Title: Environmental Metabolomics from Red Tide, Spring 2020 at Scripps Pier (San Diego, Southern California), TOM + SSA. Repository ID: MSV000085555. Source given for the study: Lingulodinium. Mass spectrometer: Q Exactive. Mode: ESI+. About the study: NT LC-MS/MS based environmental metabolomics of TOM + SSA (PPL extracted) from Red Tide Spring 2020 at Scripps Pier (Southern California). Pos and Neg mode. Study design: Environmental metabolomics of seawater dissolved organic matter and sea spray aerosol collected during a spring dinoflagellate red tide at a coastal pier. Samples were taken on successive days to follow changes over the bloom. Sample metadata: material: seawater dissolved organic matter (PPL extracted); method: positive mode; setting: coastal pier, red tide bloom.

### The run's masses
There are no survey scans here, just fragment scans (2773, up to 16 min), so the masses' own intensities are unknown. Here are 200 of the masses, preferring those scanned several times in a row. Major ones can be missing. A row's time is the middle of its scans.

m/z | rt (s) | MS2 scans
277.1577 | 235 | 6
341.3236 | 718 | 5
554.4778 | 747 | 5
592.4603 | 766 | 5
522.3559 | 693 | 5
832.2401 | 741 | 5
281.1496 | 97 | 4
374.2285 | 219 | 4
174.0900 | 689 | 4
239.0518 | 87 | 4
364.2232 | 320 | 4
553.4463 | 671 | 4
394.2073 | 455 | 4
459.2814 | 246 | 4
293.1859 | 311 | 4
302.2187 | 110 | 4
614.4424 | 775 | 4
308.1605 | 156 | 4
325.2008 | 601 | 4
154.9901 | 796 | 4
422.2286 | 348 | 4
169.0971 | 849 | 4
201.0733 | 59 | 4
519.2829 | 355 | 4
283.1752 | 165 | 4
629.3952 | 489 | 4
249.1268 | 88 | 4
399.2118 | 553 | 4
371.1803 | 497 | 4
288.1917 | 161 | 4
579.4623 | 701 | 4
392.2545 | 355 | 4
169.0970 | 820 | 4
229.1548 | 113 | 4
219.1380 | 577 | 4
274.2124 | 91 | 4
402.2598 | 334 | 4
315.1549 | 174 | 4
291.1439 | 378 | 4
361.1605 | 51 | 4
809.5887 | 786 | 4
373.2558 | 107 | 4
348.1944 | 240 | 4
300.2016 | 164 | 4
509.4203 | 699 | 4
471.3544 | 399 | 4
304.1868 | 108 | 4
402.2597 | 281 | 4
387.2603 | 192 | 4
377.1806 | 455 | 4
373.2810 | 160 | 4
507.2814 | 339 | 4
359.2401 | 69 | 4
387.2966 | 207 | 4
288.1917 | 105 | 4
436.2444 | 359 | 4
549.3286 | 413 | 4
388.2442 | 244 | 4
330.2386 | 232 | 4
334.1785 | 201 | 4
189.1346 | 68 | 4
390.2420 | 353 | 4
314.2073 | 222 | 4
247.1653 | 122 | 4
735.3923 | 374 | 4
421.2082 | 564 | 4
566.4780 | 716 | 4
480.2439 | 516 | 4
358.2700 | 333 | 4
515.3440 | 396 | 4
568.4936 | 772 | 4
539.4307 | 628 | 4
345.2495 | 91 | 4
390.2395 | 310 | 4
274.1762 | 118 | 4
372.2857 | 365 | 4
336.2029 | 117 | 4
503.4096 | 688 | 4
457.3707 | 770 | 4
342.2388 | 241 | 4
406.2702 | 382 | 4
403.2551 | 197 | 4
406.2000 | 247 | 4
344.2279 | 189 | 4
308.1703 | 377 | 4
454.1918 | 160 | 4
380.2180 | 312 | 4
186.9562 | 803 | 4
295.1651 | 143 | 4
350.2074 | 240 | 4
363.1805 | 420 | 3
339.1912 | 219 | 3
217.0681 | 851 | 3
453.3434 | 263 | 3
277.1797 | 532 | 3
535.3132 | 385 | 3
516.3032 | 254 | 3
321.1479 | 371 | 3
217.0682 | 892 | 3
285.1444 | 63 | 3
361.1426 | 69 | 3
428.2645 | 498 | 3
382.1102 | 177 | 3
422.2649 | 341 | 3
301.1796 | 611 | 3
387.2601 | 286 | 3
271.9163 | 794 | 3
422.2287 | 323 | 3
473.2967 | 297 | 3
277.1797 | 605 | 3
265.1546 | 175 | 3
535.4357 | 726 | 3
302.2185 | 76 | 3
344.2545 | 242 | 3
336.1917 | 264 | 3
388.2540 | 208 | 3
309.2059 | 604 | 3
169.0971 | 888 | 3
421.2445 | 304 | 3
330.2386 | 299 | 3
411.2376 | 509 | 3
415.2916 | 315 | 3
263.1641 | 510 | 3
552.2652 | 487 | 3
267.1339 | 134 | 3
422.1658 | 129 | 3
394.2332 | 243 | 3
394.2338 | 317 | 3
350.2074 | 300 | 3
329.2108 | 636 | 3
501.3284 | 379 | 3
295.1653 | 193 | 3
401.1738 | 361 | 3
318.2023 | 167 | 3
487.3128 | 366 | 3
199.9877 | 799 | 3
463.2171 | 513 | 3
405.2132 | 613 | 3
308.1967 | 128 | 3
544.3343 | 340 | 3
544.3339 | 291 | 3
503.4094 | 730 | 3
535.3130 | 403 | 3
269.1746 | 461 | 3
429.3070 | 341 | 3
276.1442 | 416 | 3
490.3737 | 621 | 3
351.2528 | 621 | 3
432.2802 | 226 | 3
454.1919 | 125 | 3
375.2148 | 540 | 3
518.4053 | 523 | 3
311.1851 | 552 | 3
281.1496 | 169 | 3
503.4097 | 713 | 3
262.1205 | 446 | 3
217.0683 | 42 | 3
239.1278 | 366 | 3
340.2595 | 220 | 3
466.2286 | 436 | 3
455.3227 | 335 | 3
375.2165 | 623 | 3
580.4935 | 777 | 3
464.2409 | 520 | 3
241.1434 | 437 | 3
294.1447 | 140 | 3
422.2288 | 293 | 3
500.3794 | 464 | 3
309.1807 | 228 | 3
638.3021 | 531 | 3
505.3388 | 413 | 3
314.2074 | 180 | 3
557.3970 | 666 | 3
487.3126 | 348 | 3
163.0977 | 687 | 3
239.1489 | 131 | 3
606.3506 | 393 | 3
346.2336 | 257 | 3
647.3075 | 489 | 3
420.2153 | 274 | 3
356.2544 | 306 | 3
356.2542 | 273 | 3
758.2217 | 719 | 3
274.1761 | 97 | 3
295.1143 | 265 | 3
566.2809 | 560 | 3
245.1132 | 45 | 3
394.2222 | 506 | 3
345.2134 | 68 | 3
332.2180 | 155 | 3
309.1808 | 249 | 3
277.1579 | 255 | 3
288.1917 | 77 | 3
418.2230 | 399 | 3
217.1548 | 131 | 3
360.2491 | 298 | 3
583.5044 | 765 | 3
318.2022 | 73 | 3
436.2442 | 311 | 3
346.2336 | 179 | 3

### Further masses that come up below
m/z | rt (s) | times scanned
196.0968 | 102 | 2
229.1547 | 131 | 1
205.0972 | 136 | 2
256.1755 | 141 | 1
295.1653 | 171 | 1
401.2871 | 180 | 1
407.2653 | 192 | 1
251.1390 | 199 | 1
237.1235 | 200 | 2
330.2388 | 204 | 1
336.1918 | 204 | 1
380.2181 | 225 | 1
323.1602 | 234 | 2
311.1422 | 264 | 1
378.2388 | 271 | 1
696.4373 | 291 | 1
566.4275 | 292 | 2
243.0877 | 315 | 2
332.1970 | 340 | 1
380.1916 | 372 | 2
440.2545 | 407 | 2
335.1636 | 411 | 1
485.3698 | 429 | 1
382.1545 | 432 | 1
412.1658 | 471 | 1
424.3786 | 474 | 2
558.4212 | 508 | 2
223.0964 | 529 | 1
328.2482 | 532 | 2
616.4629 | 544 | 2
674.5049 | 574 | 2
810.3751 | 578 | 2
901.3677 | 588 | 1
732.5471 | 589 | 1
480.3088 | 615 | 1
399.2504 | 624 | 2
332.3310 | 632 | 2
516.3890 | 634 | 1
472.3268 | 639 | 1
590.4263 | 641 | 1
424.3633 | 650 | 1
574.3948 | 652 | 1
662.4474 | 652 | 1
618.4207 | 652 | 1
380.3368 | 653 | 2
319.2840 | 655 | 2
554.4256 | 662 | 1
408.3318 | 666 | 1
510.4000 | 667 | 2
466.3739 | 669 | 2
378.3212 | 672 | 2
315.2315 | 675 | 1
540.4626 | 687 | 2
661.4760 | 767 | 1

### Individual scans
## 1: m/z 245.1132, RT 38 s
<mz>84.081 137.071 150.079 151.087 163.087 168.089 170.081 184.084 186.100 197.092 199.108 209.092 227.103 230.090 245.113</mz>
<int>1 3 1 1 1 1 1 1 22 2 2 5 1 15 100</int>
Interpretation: Likely Palythine, COC1=C(NCC(=O)O)CC(O)(CO)CC1=N (C10H16N2O5, [M+H]+).
Peak formulas, by exact mass:
  137.071: C7H9N2O+ (loss of C3H8O4)
  151.087: C8H11N2O+ (loss of C2H6O4)
  197.092: C9H13N2O3+ (loss of CH4O2)
  199.108: C9H15N2O3+ (loss of CH2O2)
  209.092: C10H13N2O3+ (loss of 2 H2O)
  227.103: C10H15N2O4+ (loss of H2O)
  230.090: C9H14N2O5+•
  245.113: precursor
Possible structures for C10H16N2O5 [M+H]+ (probability):
  Palythine, COC1=C(NCC(=O)O)CC(O)(CO)CC1=N 79%
  not listed 21%

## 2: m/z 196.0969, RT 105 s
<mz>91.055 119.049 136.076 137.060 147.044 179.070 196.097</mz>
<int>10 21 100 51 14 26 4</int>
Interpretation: [M+H]+ of Tyrosine methyl ester (C10H13NO3); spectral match. COC(=O)C(N)Cc1ccc(O)cc1.
Peak formulas, by exact mass:
  91.055: C7H7+ benzyl/tropylium
  119.049: C8H7O+ (loss of C2H7NO2)
  136.076: C8H10NO+ tyrosine immonium
  137.060: C8H9O2+ (loss of C2H5NO)
  147.044: C9H7O2+
  179.070: C10H11O3+ (loss of NH3)
  196.097: precursor

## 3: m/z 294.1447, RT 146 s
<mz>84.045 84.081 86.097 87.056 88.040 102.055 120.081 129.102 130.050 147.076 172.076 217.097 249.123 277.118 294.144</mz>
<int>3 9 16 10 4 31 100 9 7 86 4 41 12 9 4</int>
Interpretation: Tentative: Phe-Gln (C14H19N3O4, [M+H]+), C(=O)(NC(CCC(N)=O)C(=O)O)C(N)Cc1ccccc1, or a close isomer.
Peak formulas, by exact mass:
  84.045: C4H6NO+
  84.081: C5H10N+
  86.097: C5H12N+
  129.102: C6H13N2O+ (loss of C8H7NO3)
  130.050: C5H8NO3+ (loss of C9H12N2O)
  147.076: C5H11N2O3+ (loss of C9H9NO)
  249.123: C13H17N2O3+ (loss of CH3NO)
  277.118: C14H17N2O4+ (loss of NH3)
  294.144: precursor

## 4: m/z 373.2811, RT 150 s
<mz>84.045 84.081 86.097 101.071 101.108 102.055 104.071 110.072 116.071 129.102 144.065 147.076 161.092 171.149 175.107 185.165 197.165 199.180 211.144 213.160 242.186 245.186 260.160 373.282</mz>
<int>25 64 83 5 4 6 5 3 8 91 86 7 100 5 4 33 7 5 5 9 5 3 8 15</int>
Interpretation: [M+H]+ of C18H36N4O4; a weak lead is Leu-Lys-Leu, CC(C)CC(N)C(=O)NC(CCCCN)C(=O)NC(CC(C)C)C(=O)O or something close to it.
Peak formulas, by exact mass:
  84.045: C4H6NO+
  84.081: C5H10N+
  86.097: C5H12N+
  101.071: C4H9N2O+
  102.055: C4H8NO2+
  104.071: C4H10NO2+
  116.071: C5H10NO2+
  129.102: C6H13N2O+
  144.065: C6H10NO3+
  147.076: C5H11N2O3+
  161.092: C6H13N2O3+
  171.149: C9H19N2O+
  185.165: C10H21N2O+ (loss of C8H16N2O3)
  197.165: C11H21N2O+ (loss of C7H16N2O3)
  199.180: C11H23N2O+ (loss of C7H14N2O3)
  211.144: C11H19N2O2+ (loss of C7H18N2O2)
  213.160: C11H21N2O2+ (loss of C7H16N2O2)
  242.186: C12H24N3O2+ (loss of C6H13NO2)
  260.160: C11H22N3O4+ (loss of C7H15N)
  373.282: precursor

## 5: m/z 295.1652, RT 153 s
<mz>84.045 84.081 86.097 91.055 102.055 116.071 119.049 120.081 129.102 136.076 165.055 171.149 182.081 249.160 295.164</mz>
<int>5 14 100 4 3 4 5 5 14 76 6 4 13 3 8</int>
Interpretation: Level 3: C15H22N2O4 | [M+H]+ | Ile-Tyr or isomer | CCC(C)C(N)C(=O)NC(Cc1ccc(O)cc1)C(=O)O.
Peak formulas, by exact mass:
  84.081: C5H10N+
  86.097: C5H12N+
  91.055: C7H7+
  119.049: C8H7O+ (loss of C7H16N2O3)
  129.102: C6H13N2O+ (loss of C9H10O3)
  136.076: C8H10NO+ (loss of C7H13NO3)
  165.055: C9H9O3+ (loss of C6H14N2O)
  182.081: C9H12NO3+ (loss of C6H11NO)
  249.160: C14H21N2O2+ (loss of CH2O2)
  295.164: precursor

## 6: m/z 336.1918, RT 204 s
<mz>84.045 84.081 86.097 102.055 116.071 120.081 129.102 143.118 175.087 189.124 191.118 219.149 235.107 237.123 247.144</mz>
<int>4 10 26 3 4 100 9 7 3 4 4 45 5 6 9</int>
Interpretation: [M+H]+ of C17H25N3O4; a weak lead is Ala-Val-Phe, CC(N)C(=O)NC(C(=O)NC(Cc1ccccc1)C(=O)O)C(C)C or something close to it.
Peak formulas, by exact mass:
  84.045: C4H6NO+
  84.081: C5H10N+
  86.097: C5H12N+
  129.102: C6H13N2O+
  143.118: C7H15N2O+ (loss of C10H11NO3)
  219.149: C13H19N2O+ (loss of C4H7NO3)
  235.107: C12H15N2O3+ (loss of C5H11NO)
  237.123: C12H17N2O3+ (loss of C5H9NO)
  247.144: C14H19N2O2+ (loss of C3H7NO2)

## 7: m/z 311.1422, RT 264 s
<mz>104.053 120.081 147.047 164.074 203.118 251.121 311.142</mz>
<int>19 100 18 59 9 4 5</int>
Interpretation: [M+H]+ of C15H22N2O3S; probably COC(=O)C(CCSC)NC(=O)C(N)Cc1ccccc1 or a near isomer. Likely class: Carboxylic acids and derivatives.
Peak formulas, by exact mass:
  104.053: C4H10NS+
  147.047: C6H11O2S+ (loss of C9H12N2O)
  164.074: C6H14NO2S+ (loss of C9H9NO)
  203.118: C12H15N2O+ (loss of C3H8O2S)
  311.142: precursor

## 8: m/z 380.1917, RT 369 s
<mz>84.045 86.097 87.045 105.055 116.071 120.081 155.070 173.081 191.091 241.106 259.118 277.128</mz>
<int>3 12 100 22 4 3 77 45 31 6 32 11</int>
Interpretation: Likely CC(O)CC(=O)OC(C)CC(=O)OC(C)CC(=O)OC(C)CC(=O)O (C16H26O9, [M+NH4]+).
Peak formulas, by exact mass:
  87.045: C4H7O2+
  105.055: C4H9O3+
  155.070: C8H11O3+
  173.081: C8H13O4+
  191.091: C8H15O5+ (loss of C8H15NO4)
  259.118: C12H19O6+ (loss of C4H11NO3)
  277.128: C12H21O7+ (loss of C4H9NO2)
Possible structures for C16H26O9 [M+NH4]+ (probability):
  CC(O)CC(=O)OC(C)CC(=O)OC(C)CC(=O)OC(C)CC(=O)O 70%
  not listed 30%

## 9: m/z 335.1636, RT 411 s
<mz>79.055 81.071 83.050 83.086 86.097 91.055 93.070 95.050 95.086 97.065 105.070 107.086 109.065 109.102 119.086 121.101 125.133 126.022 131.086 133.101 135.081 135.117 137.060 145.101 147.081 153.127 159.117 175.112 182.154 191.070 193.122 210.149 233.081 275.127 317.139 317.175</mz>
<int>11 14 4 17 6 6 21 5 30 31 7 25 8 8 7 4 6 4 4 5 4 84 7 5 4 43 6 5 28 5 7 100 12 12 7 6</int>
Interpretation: Tentatively CCCCCCCC=CC(=O)NCC(=O)NCCS(=O)(=O)O (C14H26N2O5S, [M+H]+). A better scan would help confirm this.
Peak formulas, by exact mass:
  79.055: C6H7+
  81.071: C6H9+
  83.086: C6H11+
  86.097: C5H12N+
  91.055: C7H7+
  93.070: C7H9+
  95.050: C6H7O+
  95.086: C7H11+
  97.065: C6H9O+
  105.070: C8H9+
  107.086: C8H11+
  109.065: C7H9O+
  109.102: C8H13+
  119.086: C9H11+
  121.101: C9H13+
  125.133: C9H17+
  126.022: C2H8NO3S+
  133.101: C10H13+
  135.081: C9H11O+
  135.117: C10H15+
  137.060: C8H9O2+
  145.101: C11H13+
  147.081: C10H11O+
  153.127: C10H17O+ (loss of C4H10N2O4S)
  159.117: C12H15+
  175.112: C12H15O+
  182.154: C11H20NO+ (loss of C3H7NO4S)
  191.070: C11H11O3+
  193.122: C12H17O2+
  210.149: C12H20NO2+ (loss of C2H7NO3S)
Possible structures for C14H26N2O5S [M+H]+ (probability):
  CCCCCCCC=CC(=O)NCC(=O)NCCS(=O)(=O)O 66%
  not listed 34%

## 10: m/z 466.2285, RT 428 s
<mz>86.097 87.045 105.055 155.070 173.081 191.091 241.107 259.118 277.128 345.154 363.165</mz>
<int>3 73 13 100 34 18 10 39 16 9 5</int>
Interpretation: Likely CC(O)CC(=O)OC(C)CC(=O)OC(C)CC(=O)OC(C)CC(=O)OC(C)CC(=O)O (C20H32O11, [M+NH4]+). Likely class: Carboxylic acids and derivatives.
Peak formulas, by exact mass:
  87.045: C4H7O2+
  105.055: C4H9O3+
  155.070: C8H11O3+
  173.081: C8H13O4+
  191.091: C8H15O5+
  241.107: C12H17O5+
  259.118: C12H19O6+
  277.128: C12H21O7+ (loss of C8H15NO4)
  345.154: C16H25O8+ (loss of C4H11NO3)
  363.165: C16H27O9+ (loss of C4H9NO2)
Possible structures for C20H32O11 [M+NH4]+ (probability):
  CC(O)CC(=O)OC(C)CC(=O)OC(C)CC(=O)OC(C)CC(=O)OC(C)CC(=O)O 74%
  not listed 26%

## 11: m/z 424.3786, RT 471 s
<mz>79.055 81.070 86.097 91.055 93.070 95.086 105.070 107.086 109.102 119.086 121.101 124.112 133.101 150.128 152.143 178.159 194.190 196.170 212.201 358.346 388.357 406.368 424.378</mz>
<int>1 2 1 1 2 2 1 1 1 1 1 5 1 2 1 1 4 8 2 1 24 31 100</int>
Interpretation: Probably Cer 26:2;O2, C26H49NO3, as [M+H]+.
Peak formulas, by exact mass:
  79.055: C6H7+
  81.070: C6H9+
  93.070: C7H9+
  95.086: C7H11+
  105.070: C8H9+
  107.086: C8H11+
  124.112: C8H14N+
  150.128: C10H16N+
  194.190: C13H24N+
  196.170: C12H22NO+
  212.201: C13H26NO+
  388.357: C26H46NO+ (loss of 2 H2O)
  406.368: C26H48NO2+ (loss of H2O)
  424.378: precursor

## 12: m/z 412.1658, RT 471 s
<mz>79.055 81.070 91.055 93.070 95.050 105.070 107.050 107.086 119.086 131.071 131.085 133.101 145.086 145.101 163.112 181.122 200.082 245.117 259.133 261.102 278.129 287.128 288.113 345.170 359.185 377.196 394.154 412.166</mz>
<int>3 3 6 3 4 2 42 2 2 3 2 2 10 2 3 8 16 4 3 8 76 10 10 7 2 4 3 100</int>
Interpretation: C25H21N3O3, [M+H]+: Coelenteramide or an isomer (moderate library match). c1cccc(Cc2nc(-c3ccc(O)cc3)cnc2N=C(O)Cc2ccc(O)cc2)c1.
Peak formulas, by exact mass:
  91.055: C7H7+
  107.050: C7H7O+
  200.082: C11H10N3O+
  261.102: C17H13N2O+ (loss of C8H9NO2)
  278.129: C17H16N3O+ (loss of C8H6O2)
  288.113: C18H14N3O+ (loss of C7H8O2)
  412.166: precursor

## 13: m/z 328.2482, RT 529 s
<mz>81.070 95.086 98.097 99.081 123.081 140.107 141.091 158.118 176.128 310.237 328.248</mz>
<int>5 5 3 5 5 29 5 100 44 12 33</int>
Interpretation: Level 3: C18H33NO4 | [M+H]+ | C1(=O)CC(O)C(CC(C)C)NC(=O)CCCCCCCC(C)O1 or isomer.
Peak formulas, by exact mass:
  123.081: C8H11O+
  140.107: C8H14NO+ (loss of C10H20O3)
  158.118: C8H16NO2+ (loss of C10H18O2)
  176.128: C8H18NO3+ (loss of C10H16O)
  328.248: precursor

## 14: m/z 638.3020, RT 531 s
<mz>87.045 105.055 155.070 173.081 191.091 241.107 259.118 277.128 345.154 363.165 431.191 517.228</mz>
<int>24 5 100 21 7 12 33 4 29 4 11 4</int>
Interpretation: Likely CC(O)CC(=O)OC(C)CC(=O)OC(C)CC(=O)OC(C)CC(=O)OC(C)CC(=O)OC(C)CC(=O)OC(C)CC(=O)O (C28H44O15, [M+NH4]+). Likely class: Carboxylic acids and derivatives.
Peak formulas, by exact mass:
  87.045: C4H7O2+
  105.055: C4H9O3+
  155.070: C8H11O3+
  173.081: C8H13O4+
  191.091: C8H15O5+
  241.107: C12H17O5+
  259.118: C12H19O6+
  345.154: C16H25O8+
  363.165: C16H27O9+
  431.191: C20H31O10+
  517.228: C24H37O12+ (loss of C4H11NO3)
Possible structures for C28H44O15 [M+NH4]+ (probability):
  CC(O)CC(=O)OC(C)CC(=O)OC(C)CC(=O)OC(C)CC(=O)OC(C)CC(=O)OC(C)CC(=O)OC(C)CC(=O)O 75%
  not listed 25%

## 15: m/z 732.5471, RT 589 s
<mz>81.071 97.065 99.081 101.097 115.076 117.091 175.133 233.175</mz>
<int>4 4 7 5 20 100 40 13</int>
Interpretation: Tentatively PPG (12), CC(O)COC(C)COC(C)COC(C)COC(C)COC(C)COC(C)COC(C)COC(C)COC(C)COC(C)COC(C)CO (C36H74O13, [M+NH4]+). Likely class: Organooxygen compounds.
Peak formulas, by exact mass:
  97.065: C6H9O+
  99.081: C6H11O+
  101.097: C6H13O+
  115.076: C6H11O2+
  117.091: C6H13O2+
  175.133: C9H19O3+
  233.175: C12H25O4+
Possible structures for C36H74O13 [M+NH4]+ (probability):
  PPG (12), CC(O)COC(C)COC(C)COC(C)COC(C)COC(C)COC(C)COC(C)COC(C)COC(C)COC(C)COC(C)CO 67%
  OCCCOCCCOCCCOCCCOCCCOCCCOCCCOCCCOCCCOCCCOCCCOCCCO 5%
  not listed 28%

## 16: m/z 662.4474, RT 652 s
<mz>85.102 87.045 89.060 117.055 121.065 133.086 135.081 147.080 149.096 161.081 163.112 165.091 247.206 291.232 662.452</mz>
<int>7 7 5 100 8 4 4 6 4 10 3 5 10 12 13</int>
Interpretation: [M+NH4]+ of C34H60O11; a weak lead is CCCCCCCCCc1ccc(OCCOCCOCCOCCOCCOCCOCCOCCOCC(=O)OC)cc1 or something close to it.
Peak formulas, by exact mass:
  85.102: C6H13+
  87.045: C4H7O2+
  89.060: C4H9O2+
  117.055: C5H9O3+
  121.065: C8H9O+
  147.080: C10H11O+
  149.096: C10H13O+
  161.081: C7H13O4+
  165.091: C10H13O2+
  247.206: C17H27O+
  291.232: C19H31O2+
  662.452: precursor
Possible structures for C34H60O11 [M+NH4]+ (probability):
  CCCCCCCCCc1ccc(OCCOCCOCCOCCOCCOCCOCCOCCOCC(=O)OC)cc1 40%
  CCCCCCCCCc1ccc(OCCOCCOCCOCCOCCOCCOCCOCCOCCC(=O)O)cc1 5%
  CCC(C)(C)CC(C)(C)c1ccc(OCCOCCOCCOCCOCCOCCOCCOCCOCC(=O)OC)cc1 (in silico) 3%
  not listed 52%

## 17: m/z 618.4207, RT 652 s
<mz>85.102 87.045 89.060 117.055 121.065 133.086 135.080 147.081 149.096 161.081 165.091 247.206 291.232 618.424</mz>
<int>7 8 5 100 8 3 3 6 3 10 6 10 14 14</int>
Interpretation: [M+NH4]+ of C32H56O10; a weak lead is CCCCCCCCCc1ccc(OCCOCCOCCOCCOCCOCCOCCOCC(=O)OC)cc1 or something close to it.
Peak formulas, by exact mass:
  85.102: C6H13+
  87.045: C4H7O2+
  89.060: C4H9O2+
  117.055: C5H9O3+
  121.065: C8H9O+
  147.081: C10H11O+
  161.081: C7H13O4+
  165.091: C10H13O2+
  247.206: C17H27O+
  291.232: C19H31O2+
  618.424: precursor
Possible structures for C32H56O10 [M+NH4]+ (probability):
  CCCCCCCCCc1ccc(OCCOCCOCCOCCOCCOCCOCCOCC(=O)OC)cc1 35%
  CCCCCCCCCc1ccc(OCCOCCOCCOCCOCCOCCOCCOCCC(=O)O)cc1 7%
  not listed 58%

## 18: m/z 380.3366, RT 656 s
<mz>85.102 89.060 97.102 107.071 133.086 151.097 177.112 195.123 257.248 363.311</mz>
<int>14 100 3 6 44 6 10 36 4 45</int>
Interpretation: [M+NH4]+ of C20H42O5; probably 3,6,9,12-Tetraoxatetracosan-1-ol, CCCCCCCCCCCCOCCOCCOCCOCCO or a near isomer. Likely class: Organooxygen compounds.
Peak formulas, by exact mass:
  85.102: C6H13+
  107.071: C4H11O3+
  151.097: C6H15O4+
  195.123: C8H19O5+ (loss of C12H27N)
  363.311: C20H43O5+ (loss of NH3)

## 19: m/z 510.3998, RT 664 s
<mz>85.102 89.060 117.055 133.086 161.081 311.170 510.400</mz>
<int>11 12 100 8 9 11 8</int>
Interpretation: [M+NH4]+ of C26H52O8; a weak lead is CCCCCCCCCCCCCOCCOCCOCCOCCOCCOCC(=O)OC or something close to it. Likely class: Carboxylic acids and derivatives.
Peak formulas, by exact mass:
  85.102: C6H13+
  89.060: C4H9O2+
  117.055: C5H9O3+
  133.086: C6H13O3+
  161.081: C7H13O4+
  311.170: C13H27O8+ (loss of C13H29N)
  510.400: precursor

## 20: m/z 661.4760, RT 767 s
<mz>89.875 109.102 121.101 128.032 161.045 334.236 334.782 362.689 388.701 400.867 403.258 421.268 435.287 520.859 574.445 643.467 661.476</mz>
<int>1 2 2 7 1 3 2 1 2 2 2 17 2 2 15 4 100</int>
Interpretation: [M+Na]+ of C36H66N2O7; a weak lead is CC(C)CCCCCCCC=CCCC(=O)OC(CCCCCCCCCCC(C)C)CC(=O)NCC(=O)NC(CO)C(=O)O or something close to it.
Peak formulas, by exact mass:
  109.102: C8H13+
  121.101: C9H13+
  128.032: C3H7NNaO3+
  161.045: C6H9O5+
  334.236: C18H33NNaO3+
  403.258: C21H36N2NaO4+
  421.268: C21H38N2NaO5+
  435.287: C24H39N2O5+
  574.445: C33H61NNaO5+ (loss of C3H5NO2)
  643.467: C36H64N2NaO6+ (loss of H2O)
  661.476: precursor

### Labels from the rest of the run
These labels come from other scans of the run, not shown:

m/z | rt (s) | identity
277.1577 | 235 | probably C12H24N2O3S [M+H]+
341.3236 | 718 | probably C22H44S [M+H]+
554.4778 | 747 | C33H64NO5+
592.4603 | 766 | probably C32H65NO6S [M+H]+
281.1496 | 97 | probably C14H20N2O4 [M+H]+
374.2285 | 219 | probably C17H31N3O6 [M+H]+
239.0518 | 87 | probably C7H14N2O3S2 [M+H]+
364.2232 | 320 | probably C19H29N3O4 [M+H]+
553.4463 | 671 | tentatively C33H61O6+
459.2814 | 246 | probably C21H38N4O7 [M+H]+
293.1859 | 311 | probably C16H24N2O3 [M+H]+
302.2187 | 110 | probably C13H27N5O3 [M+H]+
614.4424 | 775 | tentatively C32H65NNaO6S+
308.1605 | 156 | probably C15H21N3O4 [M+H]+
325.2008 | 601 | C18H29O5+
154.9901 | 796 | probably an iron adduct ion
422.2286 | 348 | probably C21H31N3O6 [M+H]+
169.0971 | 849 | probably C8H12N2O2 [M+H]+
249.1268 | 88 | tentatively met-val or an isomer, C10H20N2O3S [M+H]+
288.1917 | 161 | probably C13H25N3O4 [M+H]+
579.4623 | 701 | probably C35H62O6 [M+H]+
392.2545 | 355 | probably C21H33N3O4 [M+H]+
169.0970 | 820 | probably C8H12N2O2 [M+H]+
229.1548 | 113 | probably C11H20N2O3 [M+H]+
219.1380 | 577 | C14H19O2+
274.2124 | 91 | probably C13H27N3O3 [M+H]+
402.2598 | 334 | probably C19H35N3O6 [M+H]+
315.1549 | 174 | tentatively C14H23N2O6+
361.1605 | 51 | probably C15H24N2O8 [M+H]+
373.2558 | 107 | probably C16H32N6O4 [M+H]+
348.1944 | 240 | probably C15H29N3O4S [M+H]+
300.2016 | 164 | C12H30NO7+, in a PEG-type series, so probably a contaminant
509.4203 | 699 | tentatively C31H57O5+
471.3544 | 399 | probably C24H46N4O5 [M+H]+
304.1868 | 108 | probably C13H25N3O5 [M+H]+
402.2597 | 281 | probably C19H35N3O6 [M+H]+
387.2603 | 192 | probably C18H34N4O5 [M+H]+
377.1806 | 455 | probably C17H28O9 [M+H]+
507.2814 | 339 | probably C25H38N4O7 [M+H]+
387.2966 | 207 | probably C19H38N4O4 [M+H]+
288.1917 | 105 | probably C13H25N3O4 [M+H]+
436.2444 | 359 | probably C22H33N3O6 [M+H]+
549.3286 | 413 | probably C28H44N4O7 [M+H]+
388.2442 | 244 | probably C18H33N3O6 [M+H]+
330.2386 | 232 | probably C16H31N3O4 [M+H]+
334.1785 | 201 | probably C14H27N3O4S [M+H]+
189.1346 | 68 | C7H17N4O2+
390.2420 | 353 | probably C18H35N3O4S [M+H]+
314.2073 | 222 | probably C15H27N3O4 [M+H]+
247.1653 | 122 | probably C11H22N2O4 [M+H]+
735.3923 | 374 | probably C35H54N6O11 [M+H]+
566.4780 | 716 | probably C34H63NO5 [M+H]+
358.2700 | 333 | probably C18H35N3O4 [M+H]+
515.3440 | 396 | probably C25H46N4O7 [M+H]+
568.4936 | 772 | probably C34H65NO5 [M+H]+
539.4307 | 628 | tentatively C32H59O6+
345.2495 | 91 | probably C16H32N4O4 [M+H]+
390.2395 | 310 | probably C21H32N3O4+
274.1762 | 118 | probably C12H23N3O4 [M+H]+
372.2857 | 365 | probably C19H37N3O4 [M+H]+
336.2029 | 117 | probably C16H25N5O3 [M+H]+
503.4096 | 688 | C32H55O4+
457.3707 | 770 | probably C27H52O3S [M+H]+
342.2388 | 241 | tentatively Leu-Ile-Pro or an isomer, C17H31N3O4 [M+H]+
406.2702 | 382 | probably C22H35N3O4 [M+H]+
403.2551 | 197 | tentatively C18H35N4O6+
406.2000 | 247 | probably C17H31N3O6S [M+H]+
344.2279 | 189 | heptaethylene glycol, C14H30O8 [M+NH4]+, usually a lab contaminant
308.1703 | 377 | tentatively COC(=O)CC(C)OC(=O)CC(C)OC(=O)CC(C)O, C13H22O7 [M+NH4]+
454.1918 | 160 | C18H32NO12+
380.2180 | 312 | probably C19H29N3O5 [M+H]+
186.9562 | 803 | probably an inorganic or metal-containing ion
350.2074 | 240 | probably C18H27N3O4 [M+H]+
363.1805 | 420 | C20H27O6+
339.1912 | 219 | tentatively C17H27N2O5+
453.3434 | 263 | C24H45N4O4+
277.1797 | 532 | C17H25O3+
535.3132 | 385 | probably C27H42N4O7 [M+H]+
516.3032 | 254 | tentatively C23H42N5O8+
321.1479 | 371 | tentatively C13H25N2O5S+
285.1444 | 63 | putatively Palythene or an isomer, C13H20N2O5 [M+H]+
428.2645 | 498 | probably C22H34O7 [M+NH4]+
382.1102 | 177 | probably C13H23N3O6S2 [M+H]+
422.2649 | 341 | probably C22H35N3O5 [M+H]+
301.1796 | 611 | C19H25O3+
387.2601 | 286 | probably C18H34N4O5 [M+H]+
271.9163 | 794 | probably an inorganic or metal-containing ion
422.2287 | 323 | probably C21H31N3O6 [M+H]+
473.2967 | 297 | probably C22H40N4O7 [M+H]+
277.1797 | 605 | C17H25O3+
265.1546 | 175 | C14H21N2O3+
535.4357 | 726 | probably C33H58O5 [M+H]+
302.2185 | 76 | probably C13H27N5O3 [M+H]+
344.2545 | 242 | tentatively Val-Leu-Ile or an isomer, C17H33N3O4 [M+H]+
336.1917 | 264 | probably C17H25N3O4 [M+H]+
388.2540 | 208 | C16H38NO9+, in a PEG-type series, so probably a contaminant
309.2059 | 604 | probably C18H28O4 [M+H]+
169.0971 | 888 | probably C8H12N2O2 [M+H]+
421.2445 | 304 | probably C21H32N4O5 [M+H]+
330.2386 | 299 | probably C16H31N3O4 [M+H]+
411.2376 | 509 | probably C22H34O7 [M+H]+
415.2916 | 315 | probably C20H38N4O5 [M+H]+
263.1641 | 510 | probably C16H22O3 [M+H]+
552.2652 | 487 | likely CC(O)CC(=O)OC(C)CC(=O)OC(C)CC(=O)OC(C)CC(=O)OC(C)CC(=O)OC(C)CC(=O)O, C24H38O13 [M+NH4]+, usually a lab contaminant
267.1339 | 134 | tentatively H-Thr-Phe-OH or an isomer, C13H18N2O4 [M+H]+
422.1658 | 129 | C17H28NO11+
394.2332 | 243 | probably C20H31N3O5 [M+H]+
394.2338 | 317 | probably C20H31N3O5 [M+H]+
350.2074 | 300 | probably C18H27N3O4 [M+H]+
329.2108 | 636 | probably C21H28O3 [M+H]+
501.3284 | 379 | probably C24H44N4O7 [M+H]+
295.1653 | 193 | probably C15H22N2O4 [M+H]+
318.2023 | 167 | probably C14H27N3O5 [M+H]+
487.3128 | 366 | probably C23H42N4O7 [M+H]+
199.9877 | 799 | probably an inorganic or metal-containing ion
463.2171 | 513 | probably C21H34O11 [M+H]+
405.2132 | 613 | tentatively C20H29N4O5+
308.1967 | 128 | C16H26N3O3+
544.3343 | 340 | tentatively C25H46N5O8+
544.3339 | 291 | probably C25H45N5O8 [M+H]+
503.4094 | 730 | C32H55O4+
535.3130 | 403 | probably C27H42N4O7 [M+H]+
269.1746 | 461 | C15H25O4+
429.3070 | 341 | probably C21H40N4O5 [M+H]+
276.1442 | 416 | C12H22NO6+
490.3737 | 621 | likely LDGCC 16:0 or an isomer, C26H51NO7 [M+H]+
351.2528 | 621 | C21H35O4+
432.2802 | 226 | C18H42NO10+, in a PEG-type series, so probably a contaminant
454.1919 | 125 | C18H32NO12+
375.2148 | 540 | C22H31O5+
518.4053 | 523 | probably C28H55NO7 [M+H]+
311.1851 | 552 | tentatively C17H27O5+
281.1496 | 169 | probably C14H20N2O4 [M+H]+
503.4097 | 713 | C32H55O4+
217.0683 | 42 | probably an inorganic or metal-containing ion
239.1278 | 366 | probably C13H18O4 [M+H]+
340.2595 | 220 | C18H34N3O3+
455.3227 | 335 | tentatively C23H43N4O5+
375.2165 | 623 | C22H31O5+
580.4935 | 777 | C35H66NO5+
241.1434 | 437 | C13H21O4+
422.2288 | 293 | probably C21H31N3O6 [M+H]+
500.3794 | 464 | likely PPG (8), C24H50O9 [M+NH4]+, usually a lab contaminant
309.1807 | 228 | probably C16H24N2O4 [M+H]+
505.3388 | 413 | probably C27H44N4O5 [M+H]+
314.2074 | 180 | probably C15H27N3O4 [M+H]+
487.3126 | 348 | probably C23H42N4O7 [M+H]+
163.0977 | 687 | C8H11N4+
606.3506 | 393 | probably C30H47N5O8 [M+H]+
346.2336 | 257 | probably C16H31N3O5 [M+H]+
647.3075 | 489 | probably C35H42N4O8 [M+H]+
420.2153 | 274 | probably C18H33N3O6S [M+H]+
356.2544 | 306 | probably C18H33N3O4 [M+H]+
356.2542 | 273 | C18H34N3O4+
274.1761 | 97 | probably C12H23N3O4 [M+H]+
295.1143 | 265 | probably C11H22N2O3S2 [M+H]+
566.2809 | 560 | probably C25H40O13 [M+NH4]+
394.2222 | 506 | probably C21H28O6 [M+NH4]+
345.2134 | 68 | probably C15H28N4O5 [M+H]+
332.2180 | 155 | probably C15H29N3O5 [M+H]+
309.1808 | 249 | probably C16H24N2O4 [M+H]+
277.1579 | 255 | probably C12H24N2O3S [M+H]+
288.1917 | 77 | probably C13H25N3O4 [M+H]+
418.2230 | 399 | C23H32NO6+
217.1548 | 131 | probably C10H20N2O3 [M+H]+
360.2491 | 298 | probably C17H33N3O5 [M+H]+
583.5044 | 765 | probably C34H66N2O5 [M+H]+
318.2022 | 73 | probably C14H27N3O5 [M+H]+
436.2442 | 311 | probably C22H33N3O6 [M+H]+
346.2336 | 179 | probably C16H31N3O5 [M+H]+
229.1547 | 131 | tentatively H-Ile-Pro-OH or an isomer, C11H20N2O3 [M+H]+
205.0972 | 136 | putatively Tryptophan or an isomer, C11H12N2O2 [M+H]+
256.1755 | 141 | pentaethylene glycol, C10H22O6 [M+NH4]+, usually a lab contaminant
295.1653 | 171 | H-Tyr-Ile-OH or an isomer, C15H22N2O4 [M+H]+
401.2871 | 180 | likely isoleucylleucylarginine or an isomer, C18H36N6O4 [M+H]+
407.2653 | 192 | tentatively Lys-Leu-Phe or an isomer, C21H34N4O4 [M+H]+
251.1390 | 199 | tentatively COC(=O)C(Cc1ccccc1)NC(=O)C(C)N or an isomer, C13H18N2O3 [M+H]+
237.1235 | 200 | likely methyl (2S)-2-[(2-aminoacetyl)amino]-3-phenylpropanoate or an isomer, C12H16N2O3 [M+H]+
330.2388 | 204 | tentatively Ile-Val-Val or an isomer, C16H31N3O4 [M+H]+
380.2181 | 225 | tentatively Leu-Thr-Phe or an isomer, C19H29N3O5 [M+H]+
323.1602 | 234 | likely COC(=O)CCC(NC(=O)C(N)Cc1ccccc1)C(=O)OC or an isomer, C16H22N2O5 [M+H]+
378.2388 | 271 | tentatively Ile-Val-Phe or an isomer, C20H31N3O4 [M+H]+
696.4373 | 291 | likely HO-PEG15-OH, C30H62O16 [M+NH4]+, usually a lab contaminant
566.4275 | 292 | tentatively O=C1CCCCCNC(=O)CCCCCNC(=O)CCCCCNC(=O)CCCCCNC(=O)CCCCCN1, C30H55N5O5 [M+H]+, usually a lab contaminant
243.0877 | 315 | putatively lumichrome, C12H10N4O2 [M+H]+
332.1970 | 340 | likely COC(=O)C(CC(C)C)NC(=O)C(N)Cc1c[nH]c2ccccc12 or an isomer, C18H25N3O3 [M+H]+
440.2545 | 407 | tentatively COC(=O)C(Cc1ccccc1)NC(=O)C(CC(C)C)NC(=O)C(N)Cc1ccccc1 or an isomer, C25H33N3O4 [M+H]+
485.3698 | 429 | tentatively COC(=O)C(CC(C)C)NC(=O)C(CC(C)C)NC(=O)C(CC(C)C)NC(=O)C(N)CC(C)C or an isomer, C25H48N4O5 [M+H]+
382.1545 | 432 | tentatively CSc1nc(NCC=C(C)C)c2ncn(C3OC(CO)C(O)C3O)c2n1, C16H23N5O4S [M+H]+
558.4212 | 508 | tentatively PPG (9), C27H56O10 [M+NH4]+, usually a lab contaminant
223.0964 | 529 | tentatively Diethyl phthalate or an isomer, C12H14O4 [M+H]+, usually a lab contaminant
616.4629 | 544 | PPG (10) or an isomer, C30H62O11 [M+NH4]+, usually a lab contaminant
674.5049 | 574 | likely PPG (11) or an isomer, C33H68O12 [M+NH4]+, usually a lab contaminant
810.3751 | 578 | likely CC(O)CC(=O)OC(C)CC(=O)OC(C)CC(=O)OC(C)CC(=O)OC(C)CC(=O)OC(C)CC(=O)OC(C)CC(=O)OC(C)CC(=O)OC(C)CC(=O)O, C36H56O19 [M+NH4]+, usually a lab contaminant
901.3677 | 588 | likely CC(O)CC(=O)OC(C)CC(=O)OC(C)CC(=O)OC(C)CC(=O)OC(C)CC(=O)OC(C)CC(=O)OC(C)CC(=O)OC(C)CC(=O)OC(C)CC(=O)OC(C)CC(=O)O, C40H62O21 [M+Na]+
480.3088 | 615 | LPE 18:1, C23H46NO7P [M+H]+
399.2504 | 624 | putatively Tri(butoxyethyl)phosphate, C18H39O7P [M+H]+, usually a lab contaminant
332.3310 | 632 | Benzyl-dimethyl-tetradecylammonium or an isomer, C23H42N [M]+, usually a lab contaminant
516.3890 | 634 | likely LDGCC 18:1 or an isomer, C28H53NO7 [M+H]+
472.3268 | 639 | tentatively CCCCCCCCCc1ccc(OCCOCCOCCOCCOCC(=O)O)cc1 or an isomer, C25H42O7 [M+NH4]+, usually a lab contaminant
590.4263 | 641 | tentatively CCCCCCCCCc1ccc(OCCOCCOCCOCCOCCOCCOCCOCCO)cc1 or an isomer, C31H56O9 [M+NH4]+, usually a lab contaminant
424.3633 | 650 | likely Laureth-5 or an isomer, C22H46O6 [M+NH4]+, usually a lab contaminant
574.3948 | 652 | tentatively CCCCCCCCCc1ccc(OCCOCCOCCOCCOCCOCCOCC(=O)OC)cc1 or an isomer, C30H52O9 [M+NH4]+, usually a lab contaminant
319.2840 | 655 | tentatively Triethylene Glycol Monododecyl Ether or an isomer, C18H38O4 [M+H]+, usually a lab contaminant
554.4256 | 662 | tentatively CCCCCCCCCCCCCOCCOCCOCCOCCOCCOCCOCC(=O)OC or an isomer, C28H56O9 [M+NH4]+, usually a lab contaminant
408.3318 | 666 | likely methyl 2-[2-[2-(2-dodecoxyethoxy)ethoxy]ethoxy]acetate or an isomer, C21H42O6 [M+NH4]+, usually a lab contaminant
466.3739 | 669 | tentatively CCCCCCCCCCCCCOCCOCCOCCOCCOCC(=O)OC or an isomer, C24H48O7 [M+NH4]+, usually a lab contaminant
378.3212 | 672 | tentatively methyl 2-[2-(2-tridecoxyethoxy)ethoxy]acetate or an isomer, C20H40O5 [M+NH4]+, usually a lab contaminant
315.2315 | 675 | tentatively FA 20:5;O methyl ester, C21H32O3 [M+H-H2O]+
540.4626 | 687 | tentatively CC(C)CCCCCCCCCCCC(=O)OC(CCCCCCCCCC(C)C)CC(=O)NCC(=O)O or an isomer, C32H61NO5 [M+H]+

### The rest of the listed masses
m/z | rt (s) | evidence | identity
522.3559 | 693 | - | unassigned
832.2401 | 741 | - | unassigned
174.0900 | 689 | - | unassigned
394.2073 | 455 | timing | probably [M+NH4]+ of the molecule that gives 377.1806 (C17H28O9)
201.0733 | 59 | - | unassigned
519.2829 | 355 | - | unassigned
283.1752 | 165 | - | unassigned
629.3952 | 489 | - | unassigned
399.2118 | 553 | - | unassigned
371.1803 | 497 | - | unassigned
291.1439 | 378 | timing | probably [M+H]+ of the molecule that gives 308.1703 (tentatively COC(=O)CC(C)OC(=O)CC(C)OC(=O)CC(C)O)
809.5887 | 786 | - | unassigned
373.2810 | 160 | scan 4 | tentatively Leu-Lys-Leu or an isomer, C18H36N4O4 [M+H]+
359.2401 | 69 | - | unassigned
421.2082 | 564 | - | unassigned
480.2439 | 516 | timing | probably [M+NH4]+ of the molecule that gives 463.2171 (C21H34O11)
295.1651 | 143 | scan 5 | tentatively Ile-Tyr or an isomer, C15H22N2O4 [M+H]+
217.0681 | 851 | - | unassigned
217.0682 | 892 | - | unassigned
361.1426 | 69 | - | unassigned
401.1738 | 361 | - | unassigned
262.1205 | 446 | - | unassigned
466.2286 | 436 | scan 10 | likely CC(O)CC(=O)OC(C)CC(=O)OC(C)CC(=O)OC(C)CC(=O)OC(C)CC(=O)O, C20H32O11 [M+NH4]+
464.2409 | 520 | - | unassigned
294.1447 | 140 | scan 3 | tentatively Phe-Gln or an isomer, C14H19N3O4 [M+H]+
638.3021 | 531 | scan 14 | likely CC(O)CC(=O)OC(C)CC(=O)OC(C)CC(=O)OC(C)CC(=O)OC(C)CC(=O)OC(C)CC(=O)OC(C)CC(=O)O, C28H44O15 [M+NH4]+, usually a lab contaminant
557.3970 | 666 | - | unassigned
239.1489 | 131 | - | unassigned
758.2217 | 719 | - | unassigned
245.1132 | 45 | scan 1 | likely Palythine, C10H16N2O5 [M+H]+
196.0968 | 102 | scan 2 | putatively Tyrosine methyl ester, C10H13NO3 [M+H]+
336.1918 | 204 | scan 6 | tentatively Ala-Val-Phe or an isomer, C17H25N3O4 [M+H]+
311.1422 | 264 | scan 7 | likely COC(=O)C(CCSC)NC(=O)C(N)Cc1ccccc1 or an isomer, C15H22N2O3S [M+H]+
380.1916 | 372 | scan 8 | likely CC(O)CC(=O)OC(C)CC(=O)OC(C)CC(=O)OC(C)CC(=O)O, C16H26O9 [M+NH4]+
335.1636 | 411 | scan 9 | tentatively CCCCCCCC=CC(=O)NCC(=O)NCCS(=O)(=O)O, C14H26N2O5S [M+H]+
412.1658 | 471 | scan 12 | tentatively Coelenteramide or an isomer, C25H21N3O3 [M+H]+
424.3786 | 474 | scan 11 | likely Cer 26:2;O2, C26H49NO3 [M+H]+
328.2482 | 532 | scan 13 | tentatively CC(C)CC1NC(=O)CCCCCCCC(C)OC(=O)CC1O or an isomer, C18H33NO4 [M+H]+
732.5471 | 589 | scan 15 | tentatively PPG (12), C36H74O13 [M+NH4]+, usually a lab contaminant
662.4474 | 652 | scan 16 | tentatively CCCCCCCCCc1ccc(OCCOCCOCCOCCOCCOCCOCCOCCOCC(=O)OC)cc1 or an isomer, C34H60O11 [M+NH4]+, usually a lab contaminant
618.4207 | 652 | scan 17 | tentatively CCCCCCCCCc1ccc(OCCOCCOCCOCCOCCOCCOCCOCC(=O)OC)cc1 or an isomer, C32H56O10 [M+NH4]+, usually a lab contaminant
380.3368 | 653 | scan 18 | likely 3,6,9,12-Tetraoxatetracosan-1-ol or an isomer, C20H42O5 [M+NH4]+, usually a lab contaminant
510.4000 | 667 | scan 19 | tentatively CCCCCCCCCCCCCOCCOCCOCCOCCOCCOCC(=O)OC or an isomer, C26H52O8 [M+NH4]+, usually a lab contaminant
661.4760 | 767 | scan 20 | tentatively CC(C)CCCCCCCC=CCCC(=O)OC(CCCCCCCCCCC(C)C)CC(=O)NCC(=O)NC(CO)C(=O)O or an isomer, C36H66N2O7 [M+Na]+

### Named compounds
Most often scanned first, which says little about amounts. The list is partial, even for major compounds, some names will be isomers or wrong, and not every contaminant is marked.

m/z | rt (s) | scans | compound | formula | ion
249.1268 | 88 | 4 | tentatively met-val or an isomer | C10H20N2O3S | [M+H]+
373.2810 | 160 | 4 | tentatively Leu-Lys-Leu or an isomer | C18H36N4O4 | [M+H]+
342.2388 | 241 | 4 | tentatively Leu-Ile-Pro or an isomer | C17H31N3O4 | [M+H]+
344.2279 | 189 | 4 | heptaethylene glycol, usually a lab contaminant | C14H30O8 | [M+NH4]+
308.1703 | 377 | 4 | tentatively COC(=O)CC(C)OC(=O)CC(C)OC(=O)CC(C)O | C13H22O7 | [M+NH4]+
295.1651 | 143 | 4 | tentatively Ile-Tyr or an isomer | C15H22N2O4 | [M+H]+
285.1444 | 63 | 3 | putatively Palythene or an isomer | C13H20N2O5 | [M+H]+
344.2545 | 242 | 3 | tentatively Val-Leu-Ile or an isomer | C17H33N3O4 | [M+H]+
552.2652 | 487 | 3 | likely CC(O)CC(=O)OC(C)CC(=O)OC(C)CC(=O)OC(C)CC(=O)OC(C)CC(=O)OC(C)CC(=O)O, usually a lab contaminant | C24H38O13 | [M+NH4]+
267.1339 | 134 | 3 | tentatively H-Thr-Phe-OH or an isomer | C13H18N2O4 | [M+H]+
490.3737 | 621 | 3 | likely LDGCC 16:0 or an isomer | C26H51NO7 | [M+H]+
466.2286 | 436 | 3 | likely CC(O)CC(=O)OC(C)CC(=O)OC(C)CC(=O)OC(C)CC(=O)OC(C)CC(=O)O | C20H32O11 | [M+NH4]+
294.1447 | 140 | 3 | tentatively Phe-Gln or an isomer | C14H19N3O4 | [M+H]+
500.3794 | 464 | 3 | likely PPG (8), usually a lab contaminant | C24H50O9 | [M+NH4]+
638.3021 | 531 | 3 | likely CC(O)CC(=O)OC(C)CC(=O)OC(C)CC(=O)OC(C)CC(=O)OC(C)CC(=O)OC(C)CC(=O)OC(C)CC(=O)O, usually a lab contaminant | C28H44O15 | [M+NH4]+
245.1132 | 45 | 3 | likely Palythine | C10H16N2O5 | [M+H]+
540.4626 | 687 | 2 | tentatively CC(C)CCCCCCCCCCCC(=O)OC(CCCCCCCCCC(C)C)CC(=O)NCC(=O)O or an isomer | C32H61NO5 | [M+H]+
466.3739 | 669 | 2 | tentatively CCCCCCCCCCCCCOCCOCCOCCOCCOCC(=O)OC or an isomer, usually a lab contaminant | C24H48O7 | [M+NH4]+
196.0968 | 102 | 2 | putatively Tyrosine methyl ester | C10H13NO3 | [M+H]+
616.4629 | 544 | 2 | PPG (10) or an isomer, usually a lab contaminant | C30H62O11 | [M+NH4]+
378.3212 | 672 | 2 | tentatively methyl 2-[2-(2-tridecoxyethoxy)ethoxy]acetate or an isomer, usually a lab contaminant | C20H40O5 | [M+NH4]+
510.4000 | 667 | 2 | tentatively CCCCCCCCCCCCCOCCOCCOCCOCCOCCOCC(=O)OC or an isomer, usually a lab contaminant | C26H52O8 | [M+NH4]+
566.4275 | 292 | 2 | tentatively O=C1CCCCCNC(=O)CCCCCNC(=O)CCCCCNC(=O)CCCCCNC(=O)CCCCCN1, usually a lab contaminant | C30H55N5O5 | [M+H]+
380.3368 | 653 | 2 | likely 3,6,9,12-Tetraoxatetracosan-1-ol or an isomer, usually a lab contaminant | C20H42O5 | [M+NH4]+
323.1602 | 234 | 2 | likely COC(=O)CCC(NC(=O)C(N)Cc1ccccc1)C(=O)OC or an isomer | C16H22N2O5 | [M+H]+
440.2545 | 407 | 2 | tentatively COC(=O)C(Cc1ccccc1)NC(=O)C(CC(C)C)NC(=O)C(N)Cc1ccccc1 or an isomer | C25H33N3O4 | [M+H]+
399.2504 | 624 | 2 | putatively Tri(butoxyethyl)phosphate, usually a lab contaminant | C18H39O7P | [M+H]+
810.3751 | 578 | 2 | likely CC(O)CC(=O)OC(C)CC(=O)OC(C)CC(=O)OC(C)CC(=O)OC(C)CC(=O)OC(C)CC(=O)OC(C)CC(=O)OC(C)CC(=O)OC(C)CC(=O)O, usually a lab contaminant | C36H56O19 | [M+NH4]+
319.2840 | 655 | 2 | tentatively Triethylene Glycol Monododecyl Ether or an isomer, usually a lab contaminant | C18H38O4 | [M+H]+
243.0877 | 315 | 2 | putatively lumichrome | C12H10N4O2 | [M+H]+
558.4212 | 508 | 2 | tentatively PPG (9), usually a lab contaminant | C27H56O10 | [M+NH4]+
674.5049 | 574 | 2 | likely PPG (11) or an isomer, usually a lab contaminant | C33H68O12 | [M+NH4]+
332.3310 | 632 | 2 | Benzyl-dimethyl-tetradecylammonium or an isomer, usually a lab contaminant | C23H42N | [M]+
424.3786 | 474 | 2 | likely Cer 26:2;O2 | C26H49NO3 | [M+H]+
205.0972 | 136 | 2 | putatively Tryptophan or an isomer | C11H12N2O2 | [M+H]+
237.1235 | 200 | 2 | likely methyl (2S)-2-[(2-aminoacetyl)amino]-3-phenylpropanoate or an isomer | C12H16N2O3 | [M+H]+
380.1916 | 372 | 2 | likely CC(O)CC(=O)OC(C)CC(=O)OC(C)CC(=O)OC(C)CC(=O)O | C16H26O9 | [M+NH4]+
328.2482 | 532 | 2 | tentatively CC(C)CC1NC(=O)CCCCCCCC(C)OC(=O)CC1O or an isomer | C18H33NO4 | [M+H]+
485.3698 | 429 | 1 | tentatively COC(=O)C(CC(C)C)NC(=O)C(CC(C)C)NC(=O)C(CC(C)C)NC(=O)C(N)CC(C)C or an isomer | C25H48N4O5 | [M+H]+
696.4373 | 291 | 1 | likely HO-PEG15-OH, usually a lab contaminant | C30H62O16 | [M+NH4]+
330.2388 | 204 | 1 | tentatively Ile-Val-Val or an isomer | C16H31N3O4 | [M+H]+
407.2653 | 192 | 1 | tentatively Lys-Leu-Phe or an isomer | C21H34N4O4 | [M+H]+
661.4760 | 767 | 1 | tentatively CC(C)CCCCCCCC=CCCC(=O)OC(CCCCCCCCCCC(C)C)CC(=O)NCC(=O)NC(CO)C(=O)O or an isomer | C36H66N2O7 | [M+Na]+
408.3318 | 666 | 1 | likely methyl 2-[2-[2-(2-dodecoxyethoxy)ethoxy]ethoxy]acetate or an isomer, usually a lab contaminant | C21H42O6 | [M+NH4]+
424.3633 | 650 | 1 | likely Laureth-5 or an isomer, usually a lab contaminant | C22H46O6 | [M+NH4]+
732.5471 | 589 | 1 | tentatively PPG (12), usually a lab contaminant | C36H74O13 | [M+NH4]+
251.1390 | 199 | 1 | tentatively COC(=O)C(Cc1ccccc1)NC(=O)C(C)N or an isomer | C13H18N2O3 | [M+H]+
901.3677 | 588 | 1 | likely CC(O)CC(=O)OC(C)CC(=O)OC(C)CC(=O)OC(C)CC(=O)OC(C)CC(=O)OC(C)CC(=O)OC(C)CC(=O)OC(C)CC(=O)OC(C)CC(=O)OC(C)CC(=O)O | C40H62O21 | [M+Na]+
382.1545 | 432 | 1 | tentatively CSc1nc(NCC=C(C)C)c2ncn(C3OC(CO)C(O)C3O)c2n1 | C16H23N5O4S | [M+H]+
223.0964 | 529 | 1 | tentatively Diethyl phthalate or an isomer, usually a lab contaminant | C12H14O4 | [M+H]+
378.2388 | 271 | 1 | tentatively Ile-Val-Phe or an isomer | C20H31N3O4 | [M+H]+
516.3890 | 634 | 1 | likely LDGCC 18:1 or an isomer | C28H53NO7 | [M+H]+
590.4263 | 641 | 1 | tentatively CCCCCCCCCc1ccc(OCCOCCOCCOCCOCCOCCOCCOCCO)cc1 or an isomer, usually a lab contaminant | C31H56O9 | [M+NH4]+
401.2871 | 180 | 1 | likely isoleucylleucylarginine or an isomer | C18H36N6O4 | [M+H]+
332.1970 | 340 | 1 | likely COC(=O)C(CC(C)C)NC(=O)C(N)Cc1c[nH]c2ccccc12 or an isomer | C18H25N3O3 | [M+H]+
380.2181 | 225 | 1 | tentatively Leu-Thr-Phe or an isomer | C19H29N3O5 | [M+H]+
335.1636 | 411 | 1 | tentatively CCCCCCCC=CC(=O)NCC(=O)NCCS(=O)(=O)O | C14H26N2O5S | [M+H]+
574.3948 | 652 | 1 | tentatively CCCCCCCCCc1ccc(OCCOCCOCCOCCOCCOCCOCC(=O)OC)cc1 or an isomer, usually a lab contaminant | C30H52O9 | [M+NH4]+
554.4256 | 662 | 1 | tentatively CCCCCCCCCCCCCOCCOCCOCCOCCOCCOCCOCC(=O)OC or an isomer, usually a lab contaminant | C28H56O9 | [M+NH4]+
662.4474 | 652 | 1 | tentatively CCCCCCCCCc1ccc(OCCOCCOCCOCCOCCOCCOCCOCCOCC(=O)OC)cc1 or an isomer, usually a lab contaminant | C34H60O11 | [M+NH4]+
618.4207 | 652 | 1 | tentatively CCCCCCCCCc1ccc(OCCOCCOCCOCCOCCOCCOCCOCC(=O)OC)cc1 or an isomer, usually a lab contaminant | C32H56O10 | [M+NH4]+
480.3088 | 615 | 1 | LPE 18:1 | C23H46NO7P | [M+H]+
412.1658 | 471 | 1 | tentatively Coelenteramide or an isomer | C25H21N3O3 | [M+H]+
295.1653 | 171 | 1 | H-Tyr-Ile-OH or an isomer | C15H22N2O4 | [M+H]+
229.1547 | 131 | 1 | tentatively H-Ile-Pro-OH or an isomer | C11H20N2O3 | [M+H]+
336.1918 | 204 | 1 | tentatively Ala-Val-Phe or an isomer | C17H25N3O4 | [M+H]+
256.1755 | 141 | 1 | pentaethylene glycol, usually a lab contaminant | C10H22O6 | [M+NH4]+
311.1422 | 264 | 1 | likely COC(=O)C(CCSC)NC(=O)C(N)Cc1ccccc1 or an isomer | C15H22N2O3S | [M+H]+
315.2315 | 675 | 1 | tentatively FA 20:5;O methyl ester | C21H32O3 | [M+H-H2O]+
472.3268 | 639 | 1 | tentatively CCCCCCCCCc1ccc(OCCOCCOCCOCCOCC(=O)O)cc1 or an isomer, usually a lab contaminant | C25H42O7 | [M+NH4]+